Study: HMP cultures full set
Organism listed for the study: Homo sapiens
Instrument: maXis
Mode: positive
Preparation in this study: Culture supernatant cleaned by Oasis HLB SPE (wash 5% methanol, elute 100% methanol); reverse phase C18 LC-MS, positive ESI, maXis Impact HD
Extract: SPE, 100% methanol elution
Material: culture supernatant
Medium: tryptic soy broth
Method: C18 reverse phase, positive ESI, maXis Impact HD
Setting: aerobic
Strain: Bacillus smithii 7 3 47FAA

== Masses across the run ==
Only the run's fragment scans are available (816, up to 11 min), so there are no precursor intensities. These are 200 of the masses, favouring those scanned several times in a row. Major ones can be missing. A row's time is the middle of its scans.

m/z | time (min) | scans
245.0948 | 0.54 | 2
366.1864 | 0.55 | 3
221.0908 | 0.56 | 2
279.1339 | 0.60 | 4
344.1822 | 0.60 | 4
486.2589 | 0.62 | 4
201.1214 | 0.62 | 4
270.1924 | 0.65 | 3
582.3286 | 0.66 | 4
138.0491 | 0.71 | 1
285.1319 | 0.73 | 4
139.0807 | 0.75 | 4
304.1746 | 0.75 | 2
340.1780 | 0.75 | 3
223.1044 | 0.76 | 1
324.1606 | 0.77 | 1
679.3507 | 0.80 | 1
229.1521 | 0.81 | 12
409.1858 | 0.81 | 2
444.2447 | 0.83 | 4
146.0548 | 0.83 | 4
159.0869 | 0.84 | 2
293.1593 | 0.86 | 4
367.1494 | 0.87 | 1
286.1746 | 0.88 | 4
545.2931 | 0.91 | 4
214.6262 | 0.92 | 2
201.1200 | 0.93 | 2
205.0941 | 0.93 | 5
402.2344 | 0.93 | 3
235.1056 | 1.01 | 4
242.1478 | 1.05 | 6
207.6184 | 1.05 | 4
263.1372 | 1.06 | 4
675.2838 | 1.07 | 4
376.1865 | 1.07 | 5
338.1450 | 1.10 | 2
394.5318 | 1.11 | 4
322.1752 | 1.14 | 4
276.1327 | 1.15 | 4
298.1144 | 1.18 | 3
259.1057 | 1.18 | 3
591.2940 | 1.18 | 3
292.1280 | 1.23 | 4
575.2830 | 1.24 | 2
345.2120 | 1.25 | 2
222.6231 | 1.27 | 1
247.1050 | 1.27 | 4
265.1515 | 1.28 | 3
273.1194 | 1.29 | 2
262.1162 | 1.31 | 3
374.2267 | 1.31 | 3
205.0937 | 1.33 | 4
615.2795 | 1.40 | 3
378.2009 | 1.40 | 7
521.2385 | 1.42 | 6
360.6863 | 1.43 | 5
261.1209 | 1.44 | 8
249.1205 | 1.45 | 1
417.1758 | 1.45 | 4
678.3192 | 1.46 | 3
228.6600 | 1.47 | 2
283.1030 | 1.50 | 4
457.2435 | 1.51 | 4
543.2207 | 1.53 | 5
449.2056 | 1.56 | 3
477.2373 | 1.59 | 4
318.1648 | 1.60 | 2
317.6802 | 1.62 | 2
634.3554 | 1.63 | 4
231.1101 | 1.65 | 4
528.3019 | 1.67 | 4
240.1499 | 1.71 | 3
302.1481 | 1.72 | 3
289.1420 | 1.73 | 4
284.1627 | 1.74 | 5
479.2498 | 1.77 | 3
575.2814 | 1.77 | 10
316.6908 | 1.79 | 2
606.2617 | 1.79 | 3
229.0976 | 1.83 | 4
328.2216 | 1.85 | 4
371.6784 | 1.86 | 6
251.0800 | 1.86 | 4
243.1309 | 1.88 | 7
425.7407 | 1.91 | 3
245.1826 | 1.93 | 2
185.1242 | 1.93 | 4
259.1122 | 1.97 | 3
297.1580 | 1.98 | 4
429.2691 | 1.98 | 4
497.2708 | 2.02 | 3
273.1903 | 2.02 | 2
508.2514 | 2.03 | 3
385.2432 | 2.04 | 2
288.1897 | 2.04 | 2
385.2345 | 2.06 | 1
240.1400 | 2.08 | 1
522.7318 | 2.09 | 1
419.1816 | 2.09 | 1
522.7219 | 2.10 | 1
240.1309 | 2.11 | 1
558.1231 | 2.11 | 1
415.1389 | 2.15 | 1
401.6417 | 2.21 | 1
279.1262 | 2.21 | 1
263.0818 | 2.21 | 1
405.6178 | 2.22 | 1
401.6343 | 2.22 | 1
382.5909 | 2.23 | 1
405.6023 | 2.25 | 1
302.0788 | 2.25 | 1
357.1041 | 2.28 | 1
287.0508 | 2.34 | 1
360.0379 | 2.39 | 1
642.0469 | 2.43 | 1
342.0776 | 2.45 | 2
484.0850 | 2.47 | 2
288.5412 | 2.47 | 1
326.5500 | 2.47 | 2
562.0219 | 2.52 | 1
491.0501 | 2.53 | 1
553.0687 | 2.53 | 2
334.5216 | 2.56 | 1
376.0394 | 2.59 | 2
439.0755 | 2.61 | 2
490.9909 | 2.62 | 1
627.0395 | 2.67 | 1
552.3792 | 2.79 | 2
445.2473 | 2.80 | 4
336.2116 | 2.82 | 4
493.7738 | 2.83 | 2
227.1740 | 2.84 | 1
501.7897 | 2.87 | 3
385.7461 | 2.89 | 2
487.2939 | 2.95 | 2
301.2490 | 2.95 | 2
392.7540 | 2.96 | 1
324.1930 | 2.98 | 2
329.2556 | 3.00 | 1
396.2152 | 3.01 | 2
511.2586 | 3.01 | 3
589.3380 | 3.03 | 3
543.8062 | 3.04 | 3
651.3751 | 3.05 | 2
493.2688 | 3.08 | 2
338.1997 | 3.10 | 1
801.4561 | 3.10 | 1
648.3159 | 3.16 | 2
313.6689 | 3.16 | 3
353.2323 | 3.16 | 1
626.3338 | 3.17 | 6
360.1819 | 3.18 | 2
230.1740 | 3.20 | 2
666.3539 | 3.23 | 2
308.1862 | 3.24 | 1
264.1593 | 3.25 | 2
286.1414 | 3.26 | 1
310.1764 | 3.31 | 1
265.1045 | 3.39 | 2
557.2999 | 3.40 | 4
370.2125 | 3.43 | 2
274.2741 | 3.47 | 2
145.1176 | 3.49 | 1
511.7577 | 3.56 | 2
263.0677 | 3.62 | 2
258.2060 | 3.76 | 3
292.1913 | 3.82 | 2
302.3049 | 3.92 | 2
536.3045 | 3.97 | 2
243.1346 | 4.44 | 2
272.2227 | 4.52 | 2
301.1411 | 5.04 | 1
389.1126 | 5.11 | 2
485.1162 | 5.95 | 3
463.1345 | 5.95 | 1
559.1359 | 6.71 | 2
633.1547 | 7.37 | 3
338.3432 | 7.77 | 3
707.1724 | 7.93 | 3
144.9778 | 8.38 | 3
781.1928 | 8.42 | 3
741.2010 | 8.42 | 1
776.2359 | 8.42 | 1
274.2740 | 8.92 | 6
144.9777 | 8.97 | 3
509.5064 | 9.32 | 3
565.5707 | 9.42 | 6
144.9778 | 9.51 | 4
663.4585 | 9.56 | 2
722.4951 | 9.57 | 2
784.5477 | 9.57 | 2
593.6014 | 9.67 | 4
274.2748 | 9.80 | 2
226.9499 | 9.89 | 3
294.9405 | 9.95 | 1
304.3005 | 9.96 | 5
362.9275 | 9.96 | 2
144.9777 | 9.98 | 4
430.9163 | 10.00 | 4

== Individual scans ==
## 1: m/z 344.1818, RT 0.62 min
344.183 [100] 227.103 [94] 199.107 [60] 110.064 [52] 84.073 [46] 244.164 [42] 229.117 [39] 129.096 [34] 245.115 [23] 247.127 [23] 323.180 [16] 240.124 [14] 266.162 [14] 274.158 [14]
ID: Ion C15H26N3O6+, likely [M+H]+ of C15H25N3O6; structure open.
Fragment ions: m/z 199.107 C9H15N2O3+; m/z 227.103 C10H15N2O4+; m/z 229.117 C10H17N2O4+; m/z 240.124 C12H18NO4+; m/z 244.164 C11H22N3O3+; m/z 245.115 C13H15N3O2+•; m/z 247.127 C10H19N2O5+ loss of C5H7NO; m/z 266.162 C14H22N2O3+•; m/z 344.183 precursor
Structure candidates for C15H25N3O6 [M+H]+, most likely first: Pro-Glu-Val, CC(C)C(NC(=O)C(CCC(=O)O)NC(=O)C1CCCN1)C(=O)O 10%; something else 90%

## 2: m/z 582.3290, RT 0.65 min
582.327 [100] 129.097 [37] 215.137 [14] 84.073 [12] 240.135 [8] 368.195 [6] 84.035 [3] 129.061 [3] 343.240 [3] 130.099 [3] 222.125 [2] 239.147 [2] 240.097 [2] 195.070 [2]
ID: Ion C26H44N7O8+, likely [M+H]+ of C26H43N7O8; structure open.

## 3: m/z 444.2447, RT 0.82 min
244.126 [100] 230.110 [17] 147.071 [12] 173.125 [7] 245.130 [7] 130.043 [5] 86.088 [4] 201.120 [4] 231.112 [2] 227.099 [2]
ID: Ion C19H34N5O7+, likely [M+H]+ of C19H33N5O7; structure open.
Fragment ions: m/z 244.126 C5H18N5O6+
Structure candidates for C19H33N5O7 [M+H]+, most likely first: CCC(C)C(NC(=O)C(N)CO)C(=O)N1CCCC1C(=O)NC(CCC(N)=O)C(=O)O (in silico) 13%; CC(C)CC(NC(=O)C(N)CO)C(=O)N1CCCC1C(=O)NC(CCC(N)=O)C(=O)O (in silico) 6%; something else 81%

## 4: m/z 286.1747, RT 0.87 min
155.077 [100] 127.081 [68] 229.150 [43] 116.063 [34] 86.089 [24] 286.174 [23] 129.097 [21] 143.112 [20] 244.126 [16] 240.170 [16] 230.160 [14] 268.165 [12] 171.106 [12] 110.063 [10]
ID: Ion C13H24N3O4+, likely [M+H]+ of C13H23N3O4; structure open. Some main peaks are unassigned, so the spectrum may be mixed.

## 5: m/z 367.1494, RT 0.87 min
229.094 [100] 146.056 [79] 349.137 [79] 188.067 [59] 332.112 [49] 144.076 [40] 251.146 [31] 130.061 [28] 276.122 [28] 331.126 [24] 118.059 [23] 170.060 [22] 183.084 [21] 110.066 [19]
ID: Likely 1-beta-D-Glucopyranosyl-L-tryptophan, NC(Cc1cn(C2OC(CO)C(O)C(O)C2O)c2ccccc12)C(=O)O or a close isomer (C17H22N2O7, [M+H]+).
Fragment ions: m/z 170.060 C11H8NO+; m/z 229.094 C10H15NO5+•; m/z 276.122 C15H18NO4+ loss of C2H5NO3; m/z 331.126 C17H19N2O5+ loss of 2 H2O; m/z 332.112 C17H18NO6+ loss of H2O + NH3; m/z 349.137 C17H21N2O6+ loss of H2O
Structure candidates for C17H22N2O7 [M+H]+, most likely first: 1-beta-D-Glucopyranosyl-L-tryptophan, NC(Cc1cn(C2OC(CO)C(O)C(O)C2O)c2ccccc12)C(=O)O 19%; Tryptophan 2-C-mannoside, NC(Cc1c(C2OC(CO)C(O)C(O)C2O)[nH]c2ccccc12)C(=O)O 11%; something else 70%

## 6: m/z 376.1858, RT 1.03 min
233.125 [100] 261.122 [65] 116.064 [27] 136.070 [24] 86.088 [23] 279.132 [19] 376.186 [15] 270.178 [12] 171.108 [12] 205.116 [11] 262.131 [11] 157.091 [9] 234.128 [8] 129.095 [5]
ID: Ion C19H26N3O5+, likely [M+H]+ of C19H25N3O5; structure open.
Fragment ions: m/z 136.070 C3H10N3O3+; m/z 205.116 C8H17N2O4+; m/z 261.122 C14H17N2O3+; m/z 262.131 C17H16N3+; m/z 279.132 C14H19N2O4+ loss of C5H7NO; m/z 376.186 precursor
Structure candidates for C19H25N3O5 [M+H]+, most likely first: Pro-Tyr-Pro, O=C(NC(Cc1ccc(O)cc1)C(=O)N1CCCC1C(=O)O)C1CCCN1 8%; Tyr-Pro-Pro, NC(Cc1ccc(O)cc1)C(=O)N1CCCC1C(=O)N1CCCC1C(=O)O 3%; something else 89%

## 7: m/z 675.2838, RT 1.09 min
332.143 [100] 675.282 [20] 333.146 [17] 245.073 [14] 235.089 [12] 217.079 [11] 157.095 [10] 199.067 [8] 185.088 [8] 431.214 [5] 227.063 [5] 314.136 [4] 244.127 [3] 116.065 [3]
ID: Ion C27H43N6O14+, likely [M+H]+ of C27H42N6O14; structure open. Class: Polypeptides.
Fragment ions: m/z 217.079 C6H11N5O4+•; m/z 245.073 C4H13N4O8+; m/z 675.282 precursor

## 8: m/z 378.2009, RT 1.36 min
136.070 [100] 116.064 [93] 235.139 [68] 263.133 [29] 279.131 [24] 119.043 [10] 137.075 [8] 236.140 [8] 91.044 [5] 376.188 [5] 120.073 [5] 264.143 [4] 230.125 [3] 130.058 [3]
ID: Ion C19H28N3O5+, likely [M+H]+ of C19H27N3O5; structure open. Class: Carboxylic acids and derivatives.
Fragment ions: m/z 136.070 C3H10N3O3+; m/z 279.131 C14H19N2O4+ loss of C5H9NO
Structure candidates for C19H27N3O5 [M+H]+, most likely first: Tyr-Val-Pro, CC(C)C(NC(=O)C(N)Cc1ccc(O)cc1)C(=O)N1CCCC1C(=O)O 14%; Val-Tyr-Pro, CC(C)C(N)C(=O)NC(Cc1ccc(O)cc1)C(=O)N1CCCC1C(=O)O 7%; something else 79%

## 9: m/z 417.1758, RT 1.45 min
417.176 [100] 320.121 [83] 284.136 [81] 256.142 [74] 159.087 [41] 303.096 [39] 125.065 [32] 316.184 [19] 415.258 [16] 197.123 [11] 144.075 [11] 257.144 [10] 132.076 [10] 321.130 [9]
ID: Likely O=C(O)CC(NC(=O)C(Cc1c[nH]c2ccccc12)NC(=O)C1CCCN1)C(=O)O or a close isomer (C20H24N4O6, [M+H]+).
Fragment ions: m/z 132.076 C4H10N3O2+; m/z 159.087 C5H11N4O2+; m/z 197.123 C5H17N4O4+; m/z 256.142 C15H18N3O+; m/z 303.096 C15H15N2O5+; m/z 320.121 C15H18N3O5+ loss of C5H7NO; m/z 417.176 precursor

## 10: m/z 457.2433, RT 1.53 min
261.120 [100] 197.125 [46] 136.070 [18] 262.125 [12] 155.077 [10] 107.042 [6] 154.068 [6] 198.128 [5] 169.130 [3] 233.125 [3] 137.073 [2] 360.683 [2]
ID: [M+H]+ of C24H32N4O5; a weak lead is Mabetailiamide, CC(C)C1NC(=O)C2CCCN2C(=O)C(Cc2ccc(O)cc2)NC(=O)C2CCCN2C1=O or something close to it. Class: Carboxylic acids and derivatives.
Fragment ions: m/z 197.125 C5H17N4O4+; m/z 261.120 C9H17N4O5+

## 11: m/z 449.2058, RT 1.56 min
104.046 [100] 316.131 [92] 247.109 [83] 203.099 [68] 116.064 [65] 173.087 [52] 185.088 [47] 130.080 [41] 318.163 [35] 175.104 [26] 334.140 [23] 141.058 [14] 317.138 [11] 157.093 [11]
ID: [M+H]+ of C18H32N4O7S; a weak lead is CSCCC(NC(=O)C(NC(=O)C(N)C(C)O)C(C)O)C(=O)N1CCCC1C(=O)O or something close to it. Class: Carboxylic acids and derivatives.
Fragment ions: m/z 141.058 C10H7N+•; m/z 247.109 C10H19N2O3S+; m/z 316.131 C13H22N3O4S+; m/z 317.138 C10H25N2O7S+

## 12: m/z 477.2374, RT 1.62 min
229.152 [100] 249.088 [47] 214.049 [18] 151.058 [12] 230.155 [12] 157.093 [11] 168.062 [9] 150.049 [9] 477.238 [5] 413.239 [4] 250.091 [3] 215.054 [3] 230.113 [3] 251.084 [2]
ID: Ion C20H37N4O7S+, likely [M+H]+ of C20H36N4O7S; structure open.

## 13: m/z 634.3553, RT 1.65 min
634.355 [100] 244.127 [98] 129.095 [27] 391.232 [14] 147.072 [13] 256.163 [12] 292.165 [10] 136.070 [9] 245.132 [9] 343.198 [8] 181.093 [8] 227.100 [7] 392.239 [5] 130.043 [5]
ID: Ion C30H48N7O8+, likely [M+H]+ of C30H47N7O8; structure open. Class: Carboxylic acids and derivatives.
Fragment ions: m/z 181.093 C4H13N4O4+; m/z 256.163 C7H22N5O5+; m/z 292.165 C15H22N3O3+; m/z 343.198 C15H27N4O5+; m/z 634.355 precursor
Structure candidates for C30H47N7O8 [M+H]+, most likely first: CC(C)C(NC(=O)C(CCCCN)NC(=O)C(N)Cc1ccc(O)cc1)C(=O)N1CCCC1C(=O)NC(CCC(N)=O)C(=O)O (in silico) 21%; CC(C)C(NC(=O)C(Cc1ccc(O)cc1)NC(=O)C(N)CCCCN)C(=O)N1CCCC1C(=O)NC(CCC(N)=O)C(=O)O (in silico) 4%; something else 75%

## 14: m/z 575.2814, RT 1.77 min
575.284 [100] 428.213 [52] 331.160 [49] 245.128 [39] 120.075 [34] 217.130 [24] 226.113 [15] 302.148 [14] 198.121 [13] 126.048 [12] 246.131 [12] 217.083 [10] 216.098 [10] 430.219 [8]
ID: Likely NC(=O)CCC(NC(=O)C1CCCN1C(=O)C1CCCN1C(=O)C(N)Cc1ccccc1)C(=O)NC(CO)C(=O)O or a close isomer (C27H38N6O8, [M+H]+). Class: Polypeptides.
Fragment ions: m/z 198.121 C7H14N6O+•; m/z 216.098 C8H14N3O4+; m/z 217.083 C9H9N6O+; m/z 226.113 C5H16N5O5+; m/z 245.128 C14H17N2O2+; m/z 302.148 C16H20N3O3+; m/z 331.160 C13H23N4O6+; m/z 428.213 C18H30N5O7+; m/z 575.284 precursor

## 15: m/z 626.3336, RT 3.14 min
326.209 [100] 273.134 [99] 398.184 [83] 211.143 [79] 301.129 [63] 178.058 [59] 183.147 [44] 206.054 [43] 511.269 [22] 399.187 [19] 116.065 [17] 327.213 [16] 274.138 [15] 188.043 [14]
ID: Ion C31H44N7O7+, likely [M+H]+ of C31H43N7O7; structure open. Class: Carboxylic acids and derivatives.
Fragment ions: m/z 206.054 C9H8N3O3+; m/z 211.143 C11H19N2O2+

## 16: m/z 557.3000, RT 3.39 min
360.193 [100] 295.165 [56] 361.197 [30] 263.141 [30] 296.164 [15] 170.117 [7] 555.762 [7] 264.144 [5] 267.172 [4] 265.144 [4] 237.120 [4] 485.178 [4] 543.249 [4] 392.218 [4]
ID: Ion C29H41N4O7+, likely [M+H]+ of C29H40N4O7; structure open.
Fragment ions: m/z 170.117 C9H16NO2+; m/z 295.165 C15H23N2O4+; m/z 296.164 C19H22NO2+

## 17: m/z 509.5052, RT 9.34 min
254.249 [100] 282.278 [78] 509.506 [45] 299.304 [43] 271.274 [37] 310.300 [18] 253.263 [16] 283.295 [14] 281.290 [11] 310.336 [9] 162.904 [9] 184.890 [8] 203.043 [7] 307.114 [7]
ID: Likely N-[2-(tetradecanoylamino)ethyl]hexadecanamide, CCCCCCCCCCCCCCCC(=O)NCCNC(=O)CCCCCCCCCCCCC or a close isomer (C32H64N2O2, [M+H]+). Class: Fatty Acyls.
Fragment ions: m/z 253.263 C16H33N2+; m/z 254.249 C16H32NO+; m/z 271.274 C16H35N2O+; m/z 282.278 C18H36NO+; m/z 299.304 C18H39N2O+; m/z 509.506 precursor

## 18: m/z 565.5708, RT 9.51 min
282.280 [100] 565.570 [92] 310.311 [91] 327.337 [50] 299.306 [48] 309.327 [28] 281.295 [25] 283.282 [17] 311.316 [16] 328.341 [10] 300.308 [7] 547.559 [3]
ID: Likely N-[2-(hexadecanoylamino)ethyl]octadecanamide, CCCCCCCCCCCCCCCCCC(=O)NCCNC(=O)CCCCCCCCCCCCCCC or a close isomer (C36H72N2O2, [M+H]+). Class: Fatty Acyls.
Fragment ions: m/z 281.295 C18H37N2+; m/z 282.280 C18H36NO+; m/z 299.306 C18H39N2O+; m/z 309.327 C20H41N2+; m/z 310.311 C20H40NO+; m/z 327.337 C20H43N2O+; m/z 565.570 precursor

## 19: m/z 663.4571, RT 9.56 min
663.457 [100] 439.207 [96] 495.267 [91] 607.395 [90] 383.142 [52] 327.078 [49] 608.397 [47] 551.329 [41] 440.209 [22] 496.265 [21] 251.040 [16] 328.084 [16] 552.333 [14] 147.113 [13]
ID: C42H63O4P, seen as [M+H]+. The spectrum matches Tris(2,4-di-tert-butylphenyl)phosphate, CC(C)(C)c1ccc(OP(=O)(Oc2ccc(C(C)(C)C)cc2C(C)(C)C)Oc2ccc(C(C)(C)C)cc2C(C)(C)C)c(C(C)(C)C)c1 (MSI level 2).
Fragment ions: m/z 383.142 C22H24O4P+; m/z 495.267 C30H40O4P+; m/z 551.329 C34H48O4P+; m/z 608.397 C38H57O4P+•; m/z 663.457 precursor

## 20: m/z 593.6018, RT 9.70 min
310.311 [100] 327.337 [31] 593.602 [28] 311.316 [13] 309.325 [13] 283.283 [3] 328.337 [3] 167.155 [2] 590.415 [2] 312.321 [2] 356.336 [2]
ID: Likely CCCCCCCCCCCCCCCCCC(=O)NCCNC(=O)CCCCCCCCCCCCCCCCC or a close isomer (C38H76N2O2, [M+H]+). Class: Fatty Acyls.
Fragment ions: m/z 309.325 C20H41N2+; m/z 310.311 C20H40NO+; m/z 327.337 C20H43N2O+; m/z 593.602 precursor

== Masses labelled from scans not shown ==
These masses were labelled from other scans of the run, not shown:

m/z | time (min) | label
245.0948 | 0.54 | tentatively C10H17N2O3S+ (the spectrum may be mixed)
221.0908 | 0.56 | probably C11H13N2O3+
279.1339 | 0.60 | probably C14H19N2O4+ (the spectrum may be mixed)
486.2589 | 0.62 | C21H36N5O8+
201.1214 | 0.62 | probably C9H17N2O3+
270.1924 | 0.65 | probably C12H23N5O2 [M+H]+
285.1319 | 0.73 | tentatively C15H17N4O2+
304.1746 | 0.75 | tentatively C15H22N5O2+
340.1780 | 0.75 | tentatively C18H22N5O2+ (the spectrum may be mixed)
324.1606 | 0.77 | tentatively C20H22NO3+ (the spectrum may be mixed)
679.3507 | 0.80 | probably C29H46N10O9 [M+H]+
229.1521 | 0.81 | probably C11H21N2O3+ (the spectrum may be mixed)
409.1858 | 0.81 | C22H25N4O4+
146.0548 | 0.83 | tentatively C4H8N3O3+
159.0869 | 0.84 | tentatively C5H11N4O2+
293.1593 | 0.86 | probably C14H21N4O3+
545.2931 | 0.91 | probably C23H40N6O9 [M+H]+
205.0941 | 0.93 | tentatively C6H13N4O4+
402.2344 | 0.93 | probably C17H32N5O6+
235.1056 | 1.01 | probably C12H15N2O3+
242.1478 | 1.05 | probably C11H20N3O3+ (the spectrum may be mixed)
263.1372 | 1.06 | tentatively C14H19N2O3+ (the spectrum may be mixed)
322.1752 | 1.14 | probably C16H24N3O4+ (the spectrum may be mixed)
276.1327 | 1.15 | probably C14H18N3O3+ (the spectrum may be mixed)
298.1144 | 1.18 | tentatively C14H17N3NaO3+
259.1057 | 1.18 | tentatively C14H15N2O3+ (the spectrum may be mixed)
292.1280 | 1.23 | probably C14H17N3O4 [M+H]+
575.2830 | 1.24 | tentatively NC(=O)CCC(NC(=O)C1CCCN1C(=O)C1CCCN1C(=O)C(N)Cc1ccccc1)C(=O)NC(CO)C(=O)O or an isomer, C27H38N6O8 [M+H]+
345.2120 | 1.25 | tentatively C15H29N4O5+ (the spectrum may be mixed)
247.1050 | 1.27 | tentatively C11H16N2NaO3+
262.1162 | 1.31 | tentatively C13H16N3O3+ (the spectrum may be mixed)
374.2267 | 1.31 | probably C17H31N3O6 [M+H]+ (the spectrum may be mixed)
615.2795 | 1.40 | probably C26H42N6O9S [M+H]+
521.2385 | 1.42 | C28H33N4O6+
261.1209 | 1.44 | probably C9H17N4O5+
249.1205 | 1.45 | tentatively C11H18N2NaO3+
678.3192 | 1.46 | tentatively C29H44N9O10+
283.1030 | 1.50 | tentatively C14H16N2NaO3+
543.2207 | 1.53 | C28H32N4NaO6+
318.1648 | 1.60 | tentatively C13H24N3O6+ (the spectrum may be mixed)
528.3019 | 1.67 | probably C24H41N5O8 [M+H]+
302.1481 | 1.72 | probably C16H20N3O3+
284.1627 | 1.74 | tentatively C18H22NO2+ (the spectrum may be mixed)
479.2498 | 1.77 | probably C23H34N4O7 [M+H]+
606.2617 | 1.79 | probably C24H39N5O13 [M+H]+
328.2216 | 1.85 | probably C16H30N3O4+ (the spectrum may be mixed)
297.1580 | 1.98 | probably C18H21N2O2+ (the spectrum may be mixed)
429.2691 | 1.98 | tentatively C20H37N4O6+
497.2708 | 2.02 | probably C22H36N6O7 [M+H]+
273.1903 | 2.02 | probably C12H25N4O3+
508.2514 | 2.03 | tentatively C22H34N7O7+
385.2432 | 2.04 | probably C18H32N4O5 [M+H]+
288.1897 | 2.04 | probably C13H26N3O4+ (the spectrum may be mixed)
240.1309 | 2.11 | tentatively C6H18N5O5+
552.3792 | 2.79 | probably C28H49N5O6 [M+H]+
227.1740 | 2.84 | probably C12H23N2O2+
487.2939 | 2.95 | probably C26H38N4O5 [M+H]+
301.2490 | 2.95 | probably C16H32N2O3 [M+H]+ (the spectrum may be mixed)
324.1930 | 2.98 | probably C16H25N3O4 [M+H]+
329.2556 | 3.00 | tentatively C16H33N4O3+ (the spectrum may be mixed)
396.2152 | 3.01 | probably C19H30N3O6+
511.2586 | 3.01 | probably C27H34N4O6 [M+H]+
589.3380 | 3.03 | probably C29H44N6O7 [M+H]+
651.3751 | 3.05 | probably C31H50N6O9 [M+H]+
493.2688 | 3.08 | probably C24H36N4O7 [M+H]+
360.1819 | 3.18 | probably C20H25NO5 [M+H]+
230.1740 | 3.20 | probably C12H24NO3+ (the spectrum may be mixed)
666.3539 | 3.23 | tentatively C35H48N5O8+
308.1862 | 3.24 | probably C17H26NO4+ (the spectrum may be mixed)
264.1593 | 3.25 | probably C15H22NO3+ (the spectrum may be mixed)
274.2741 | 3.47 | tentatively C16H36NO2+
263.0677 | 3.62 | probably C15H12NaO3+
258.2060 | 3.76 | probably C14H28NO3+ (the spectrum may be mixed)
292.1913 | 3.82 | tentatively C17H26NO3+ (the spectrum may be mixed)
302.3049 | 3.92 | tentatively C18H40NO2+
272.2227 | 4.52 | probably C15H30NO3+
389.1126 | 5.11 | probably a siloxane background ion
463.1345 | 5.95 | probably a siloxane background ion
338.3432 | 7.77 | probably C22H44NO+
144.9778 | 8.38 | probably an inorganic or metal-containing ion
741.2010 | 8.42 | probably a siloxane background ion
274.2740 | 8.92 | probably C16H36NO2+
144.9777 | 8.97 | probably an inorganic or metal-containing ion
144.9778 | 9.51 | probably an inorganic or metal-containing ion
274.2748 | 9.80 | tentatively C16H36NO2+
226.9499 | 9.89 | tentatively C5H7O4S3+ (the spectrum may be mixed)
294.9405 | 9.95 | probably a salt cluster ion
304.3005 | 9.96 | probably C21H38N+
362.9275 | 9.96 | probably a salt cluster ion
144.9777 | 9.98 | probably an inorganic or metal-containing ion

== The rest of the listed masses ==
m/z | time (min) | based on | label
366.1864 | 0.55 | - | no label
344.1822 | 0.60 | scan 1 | probably C15H25N3O6 [M+H]+
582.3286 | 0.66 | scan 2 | probably C26H43N7O8 [M+H]+
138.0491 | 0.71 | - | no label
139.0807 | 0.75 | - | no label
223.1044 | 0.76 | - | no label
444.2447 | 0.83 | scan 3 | probably C19H33N5O7 [M+H]+
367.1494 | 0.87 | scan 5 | likely 1-beta-D-Glucopyranosyl-L-tryptophan or an isomer, C17H22N2O7 [M+H]+
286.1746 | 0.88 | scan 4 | probably C13H23N3O4 [M+H]+ (the spectrum may be mixed)
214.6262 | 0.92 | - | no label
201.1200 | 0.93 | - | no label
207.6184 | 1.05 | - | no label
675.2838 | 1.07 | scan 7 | probably C27H42N6O14 [M+H]+
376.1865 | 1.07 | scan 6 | probably C19H25N3O5 [M+H]+
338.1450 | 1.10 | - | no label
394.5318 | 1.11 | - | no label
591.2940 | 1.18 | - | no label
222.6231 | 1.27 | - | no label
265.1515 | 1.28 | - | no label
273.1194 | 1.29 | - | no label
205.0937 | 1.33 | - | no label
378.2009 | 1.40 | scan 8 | probably C19H27N3O5 [M+H]+
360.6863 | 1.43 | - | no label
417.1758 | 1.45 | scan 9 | likely O=C(O)CC(NC(=O)C(Cc1c[nH]c2ccccc12)NC(=O)C1CCCN1)C(=O)O or an isomer, C20H24N4O6 [M+H]+
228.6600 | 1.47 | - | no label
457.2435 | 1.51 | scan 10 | tentatively Mabetailiamide or an isomer, C24H32N4O5 [M+H]+
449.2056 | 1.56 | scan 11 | tentatively CSCCC(NC(=O)C(NC(=O)C(N)C(C)O)C(C)O)C(=O)N1CCCC1C(=O)O or an isomer, C18H32N4O7S [M+H]+
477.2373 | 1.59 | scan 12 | probably C20H36N4O7S [M+H]+
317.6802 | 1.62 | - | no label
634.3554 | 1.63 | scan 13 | probably C30H47N7O8 [M+H]+
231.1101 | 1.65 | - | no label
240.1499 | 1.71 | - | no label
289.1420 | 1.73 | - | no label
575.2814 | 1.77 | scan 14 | likely NC(=O)CCC(NC(=O)C1CCCN1C(=O)C1CCCN1C(=O)C(N)Cc1ccccc1)C(=O)NC(CO)C(=O)O or an isomer, C27H38N6O8 [M+H]+
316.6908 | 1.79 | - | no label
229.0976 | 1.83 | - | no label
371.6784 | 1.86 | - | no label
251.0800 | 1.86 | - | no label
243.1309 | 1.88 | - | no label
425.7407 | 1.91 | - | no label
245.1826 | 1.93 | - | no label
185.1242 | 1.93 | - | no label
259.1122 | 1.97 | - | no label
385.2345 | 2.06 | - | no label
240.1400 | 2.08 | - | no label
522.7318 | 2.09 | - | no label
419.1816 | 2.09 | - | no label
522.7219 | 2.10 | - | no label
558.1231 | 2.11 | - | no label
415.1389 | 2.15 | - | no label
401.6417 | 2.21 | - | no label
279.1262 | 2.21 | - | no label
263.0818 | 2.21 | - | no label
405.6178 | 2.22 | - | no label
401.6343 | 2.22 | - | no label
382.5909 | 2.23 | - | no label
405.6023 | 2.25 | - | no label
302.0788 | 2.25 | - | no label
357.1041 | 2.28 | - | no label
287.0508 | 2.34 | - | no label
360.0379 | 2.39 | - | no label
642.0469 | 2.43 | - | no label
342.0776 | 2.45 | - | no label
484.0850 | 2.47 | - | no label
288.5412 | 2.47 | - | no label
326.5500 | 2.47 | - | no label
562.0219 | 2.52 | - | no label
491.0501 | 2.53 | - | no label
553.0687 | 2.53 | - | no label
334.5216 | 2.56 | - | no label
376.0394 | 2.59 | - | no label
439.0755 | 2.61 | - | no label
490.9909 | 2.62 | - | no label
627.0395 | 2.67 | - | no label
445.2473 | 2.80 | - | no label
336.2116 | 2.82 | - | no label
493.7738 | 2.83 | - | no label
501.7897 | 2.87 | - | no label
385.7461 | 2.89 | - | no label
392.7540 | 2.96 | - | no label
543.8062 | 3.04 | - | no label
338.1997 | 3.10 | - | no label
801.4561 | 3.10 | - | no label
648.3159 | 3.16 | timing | probably [M+Na]+ of the molecule that gives 626.3338 (C31H43N7O7)
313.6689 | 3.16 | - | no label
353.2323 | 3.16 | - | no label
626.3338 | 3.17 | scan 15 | probably C31H43N7O7 [M+H]+
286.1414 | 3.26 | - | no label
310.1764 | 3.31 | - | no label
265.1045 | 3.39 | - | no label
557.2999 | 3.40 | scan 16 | probably C29H40N4O7 [M+H]+
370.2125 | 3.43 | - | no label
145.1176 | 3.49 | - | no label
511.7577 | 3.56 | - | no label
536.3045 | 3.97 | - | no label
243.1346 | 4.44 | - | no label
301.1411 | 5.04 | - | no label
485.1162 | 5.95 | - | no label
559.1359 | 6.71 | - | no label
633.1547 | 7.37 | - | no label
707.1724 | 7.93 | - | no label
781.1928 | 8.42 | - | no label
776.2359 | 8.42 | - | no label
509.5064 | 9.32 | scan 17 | likely N-[2-(tetradecanoylamino)ethyl]hexadecanamide or an isomer, C32H64N2O2 [M+H]+, usually a lab contaminant
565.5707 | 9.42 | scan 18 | likely N-[2-(hexadecanoylamino)ethyl]octadecanamide or an isomer, C36H72N2O2 [M+H]+, usually a lab contaminant
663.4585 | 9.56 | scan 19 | putatively Tris(2,4-di-tert-butylphenyl)phosphate, C42H63O4P [M+H]+, usually a lab contaminant
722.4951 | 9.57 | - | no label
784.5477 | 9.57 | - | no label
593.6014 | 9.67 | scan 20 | likely CCCCCCCCCCCCCCCCCC(=O)NCCNC(=O)CCCCCCCCCCCCCCCCC or an isomer, C38H76N2O2 [M+H]+, usually a lab contaminant
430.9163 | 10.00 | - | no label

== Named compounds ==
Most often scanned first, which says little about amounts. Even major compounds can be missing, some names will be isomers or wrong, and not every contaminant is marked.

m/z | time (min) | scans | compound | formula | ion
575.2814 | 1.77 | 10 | likely NC(=O)CCC(NC(=O)C1CCCN1C(=O)C1CCCN1C(=O)C(N)Cc1ccccc1)C(=O)NC(CO)C(=O)O or an isomer | C27H38N6O8 | [M+H]+
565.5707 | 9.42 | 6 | likely N-[2-(hexadecanoylamino)ethyl]octadecanamide or an isomer, usually a lab contaminant | C36H72N2O2 | [M+H]+
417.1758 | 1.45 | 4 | likely O=C(O)CC(NC(=O)C(Cc1c[nH]c2ccccc12)NC(=O)C1CCCN1)C(=O)O or an isomer | C20H24N4O6 | [M+H]+
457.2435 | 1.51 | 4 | tentatively Mabetailiamide or an isomer | C24H32N4O5 | [M+H]+
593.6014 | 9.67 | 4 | likely CCCCCCCCCCCCCCCCCC(=O)NCCNC(=O)CCCCCCCCCCCCCCCCC or an isomer, usually a lab contaminant | C38H76N2O2 | [M+H]+
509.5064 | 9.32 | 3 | likely N-[2-(tetradecanoylamino)ethyl]hexadecanamide or an isomer, usually a lab contaminant | C32H64N2O2 | [M+H]+
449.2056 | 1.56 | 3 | tentatively CSCCC(NC(=O)C(NC(=O)C(N)C(C)O)C(C)O)C(=O)N1CCCC1C(=O)O or an isomer | C18H32N4O7S | [M+H]+
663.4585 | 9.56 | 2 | putatively Tris(2,4-di-tert-butylphenyl)phosphate, usually a lab contaminant | C42H63O4P | [M+H]+
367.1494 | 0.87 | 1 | likely 1-beta-D-Glucopyranosyl-L-tryptophan or an isomer | C17H22N2O7 | [M+H]+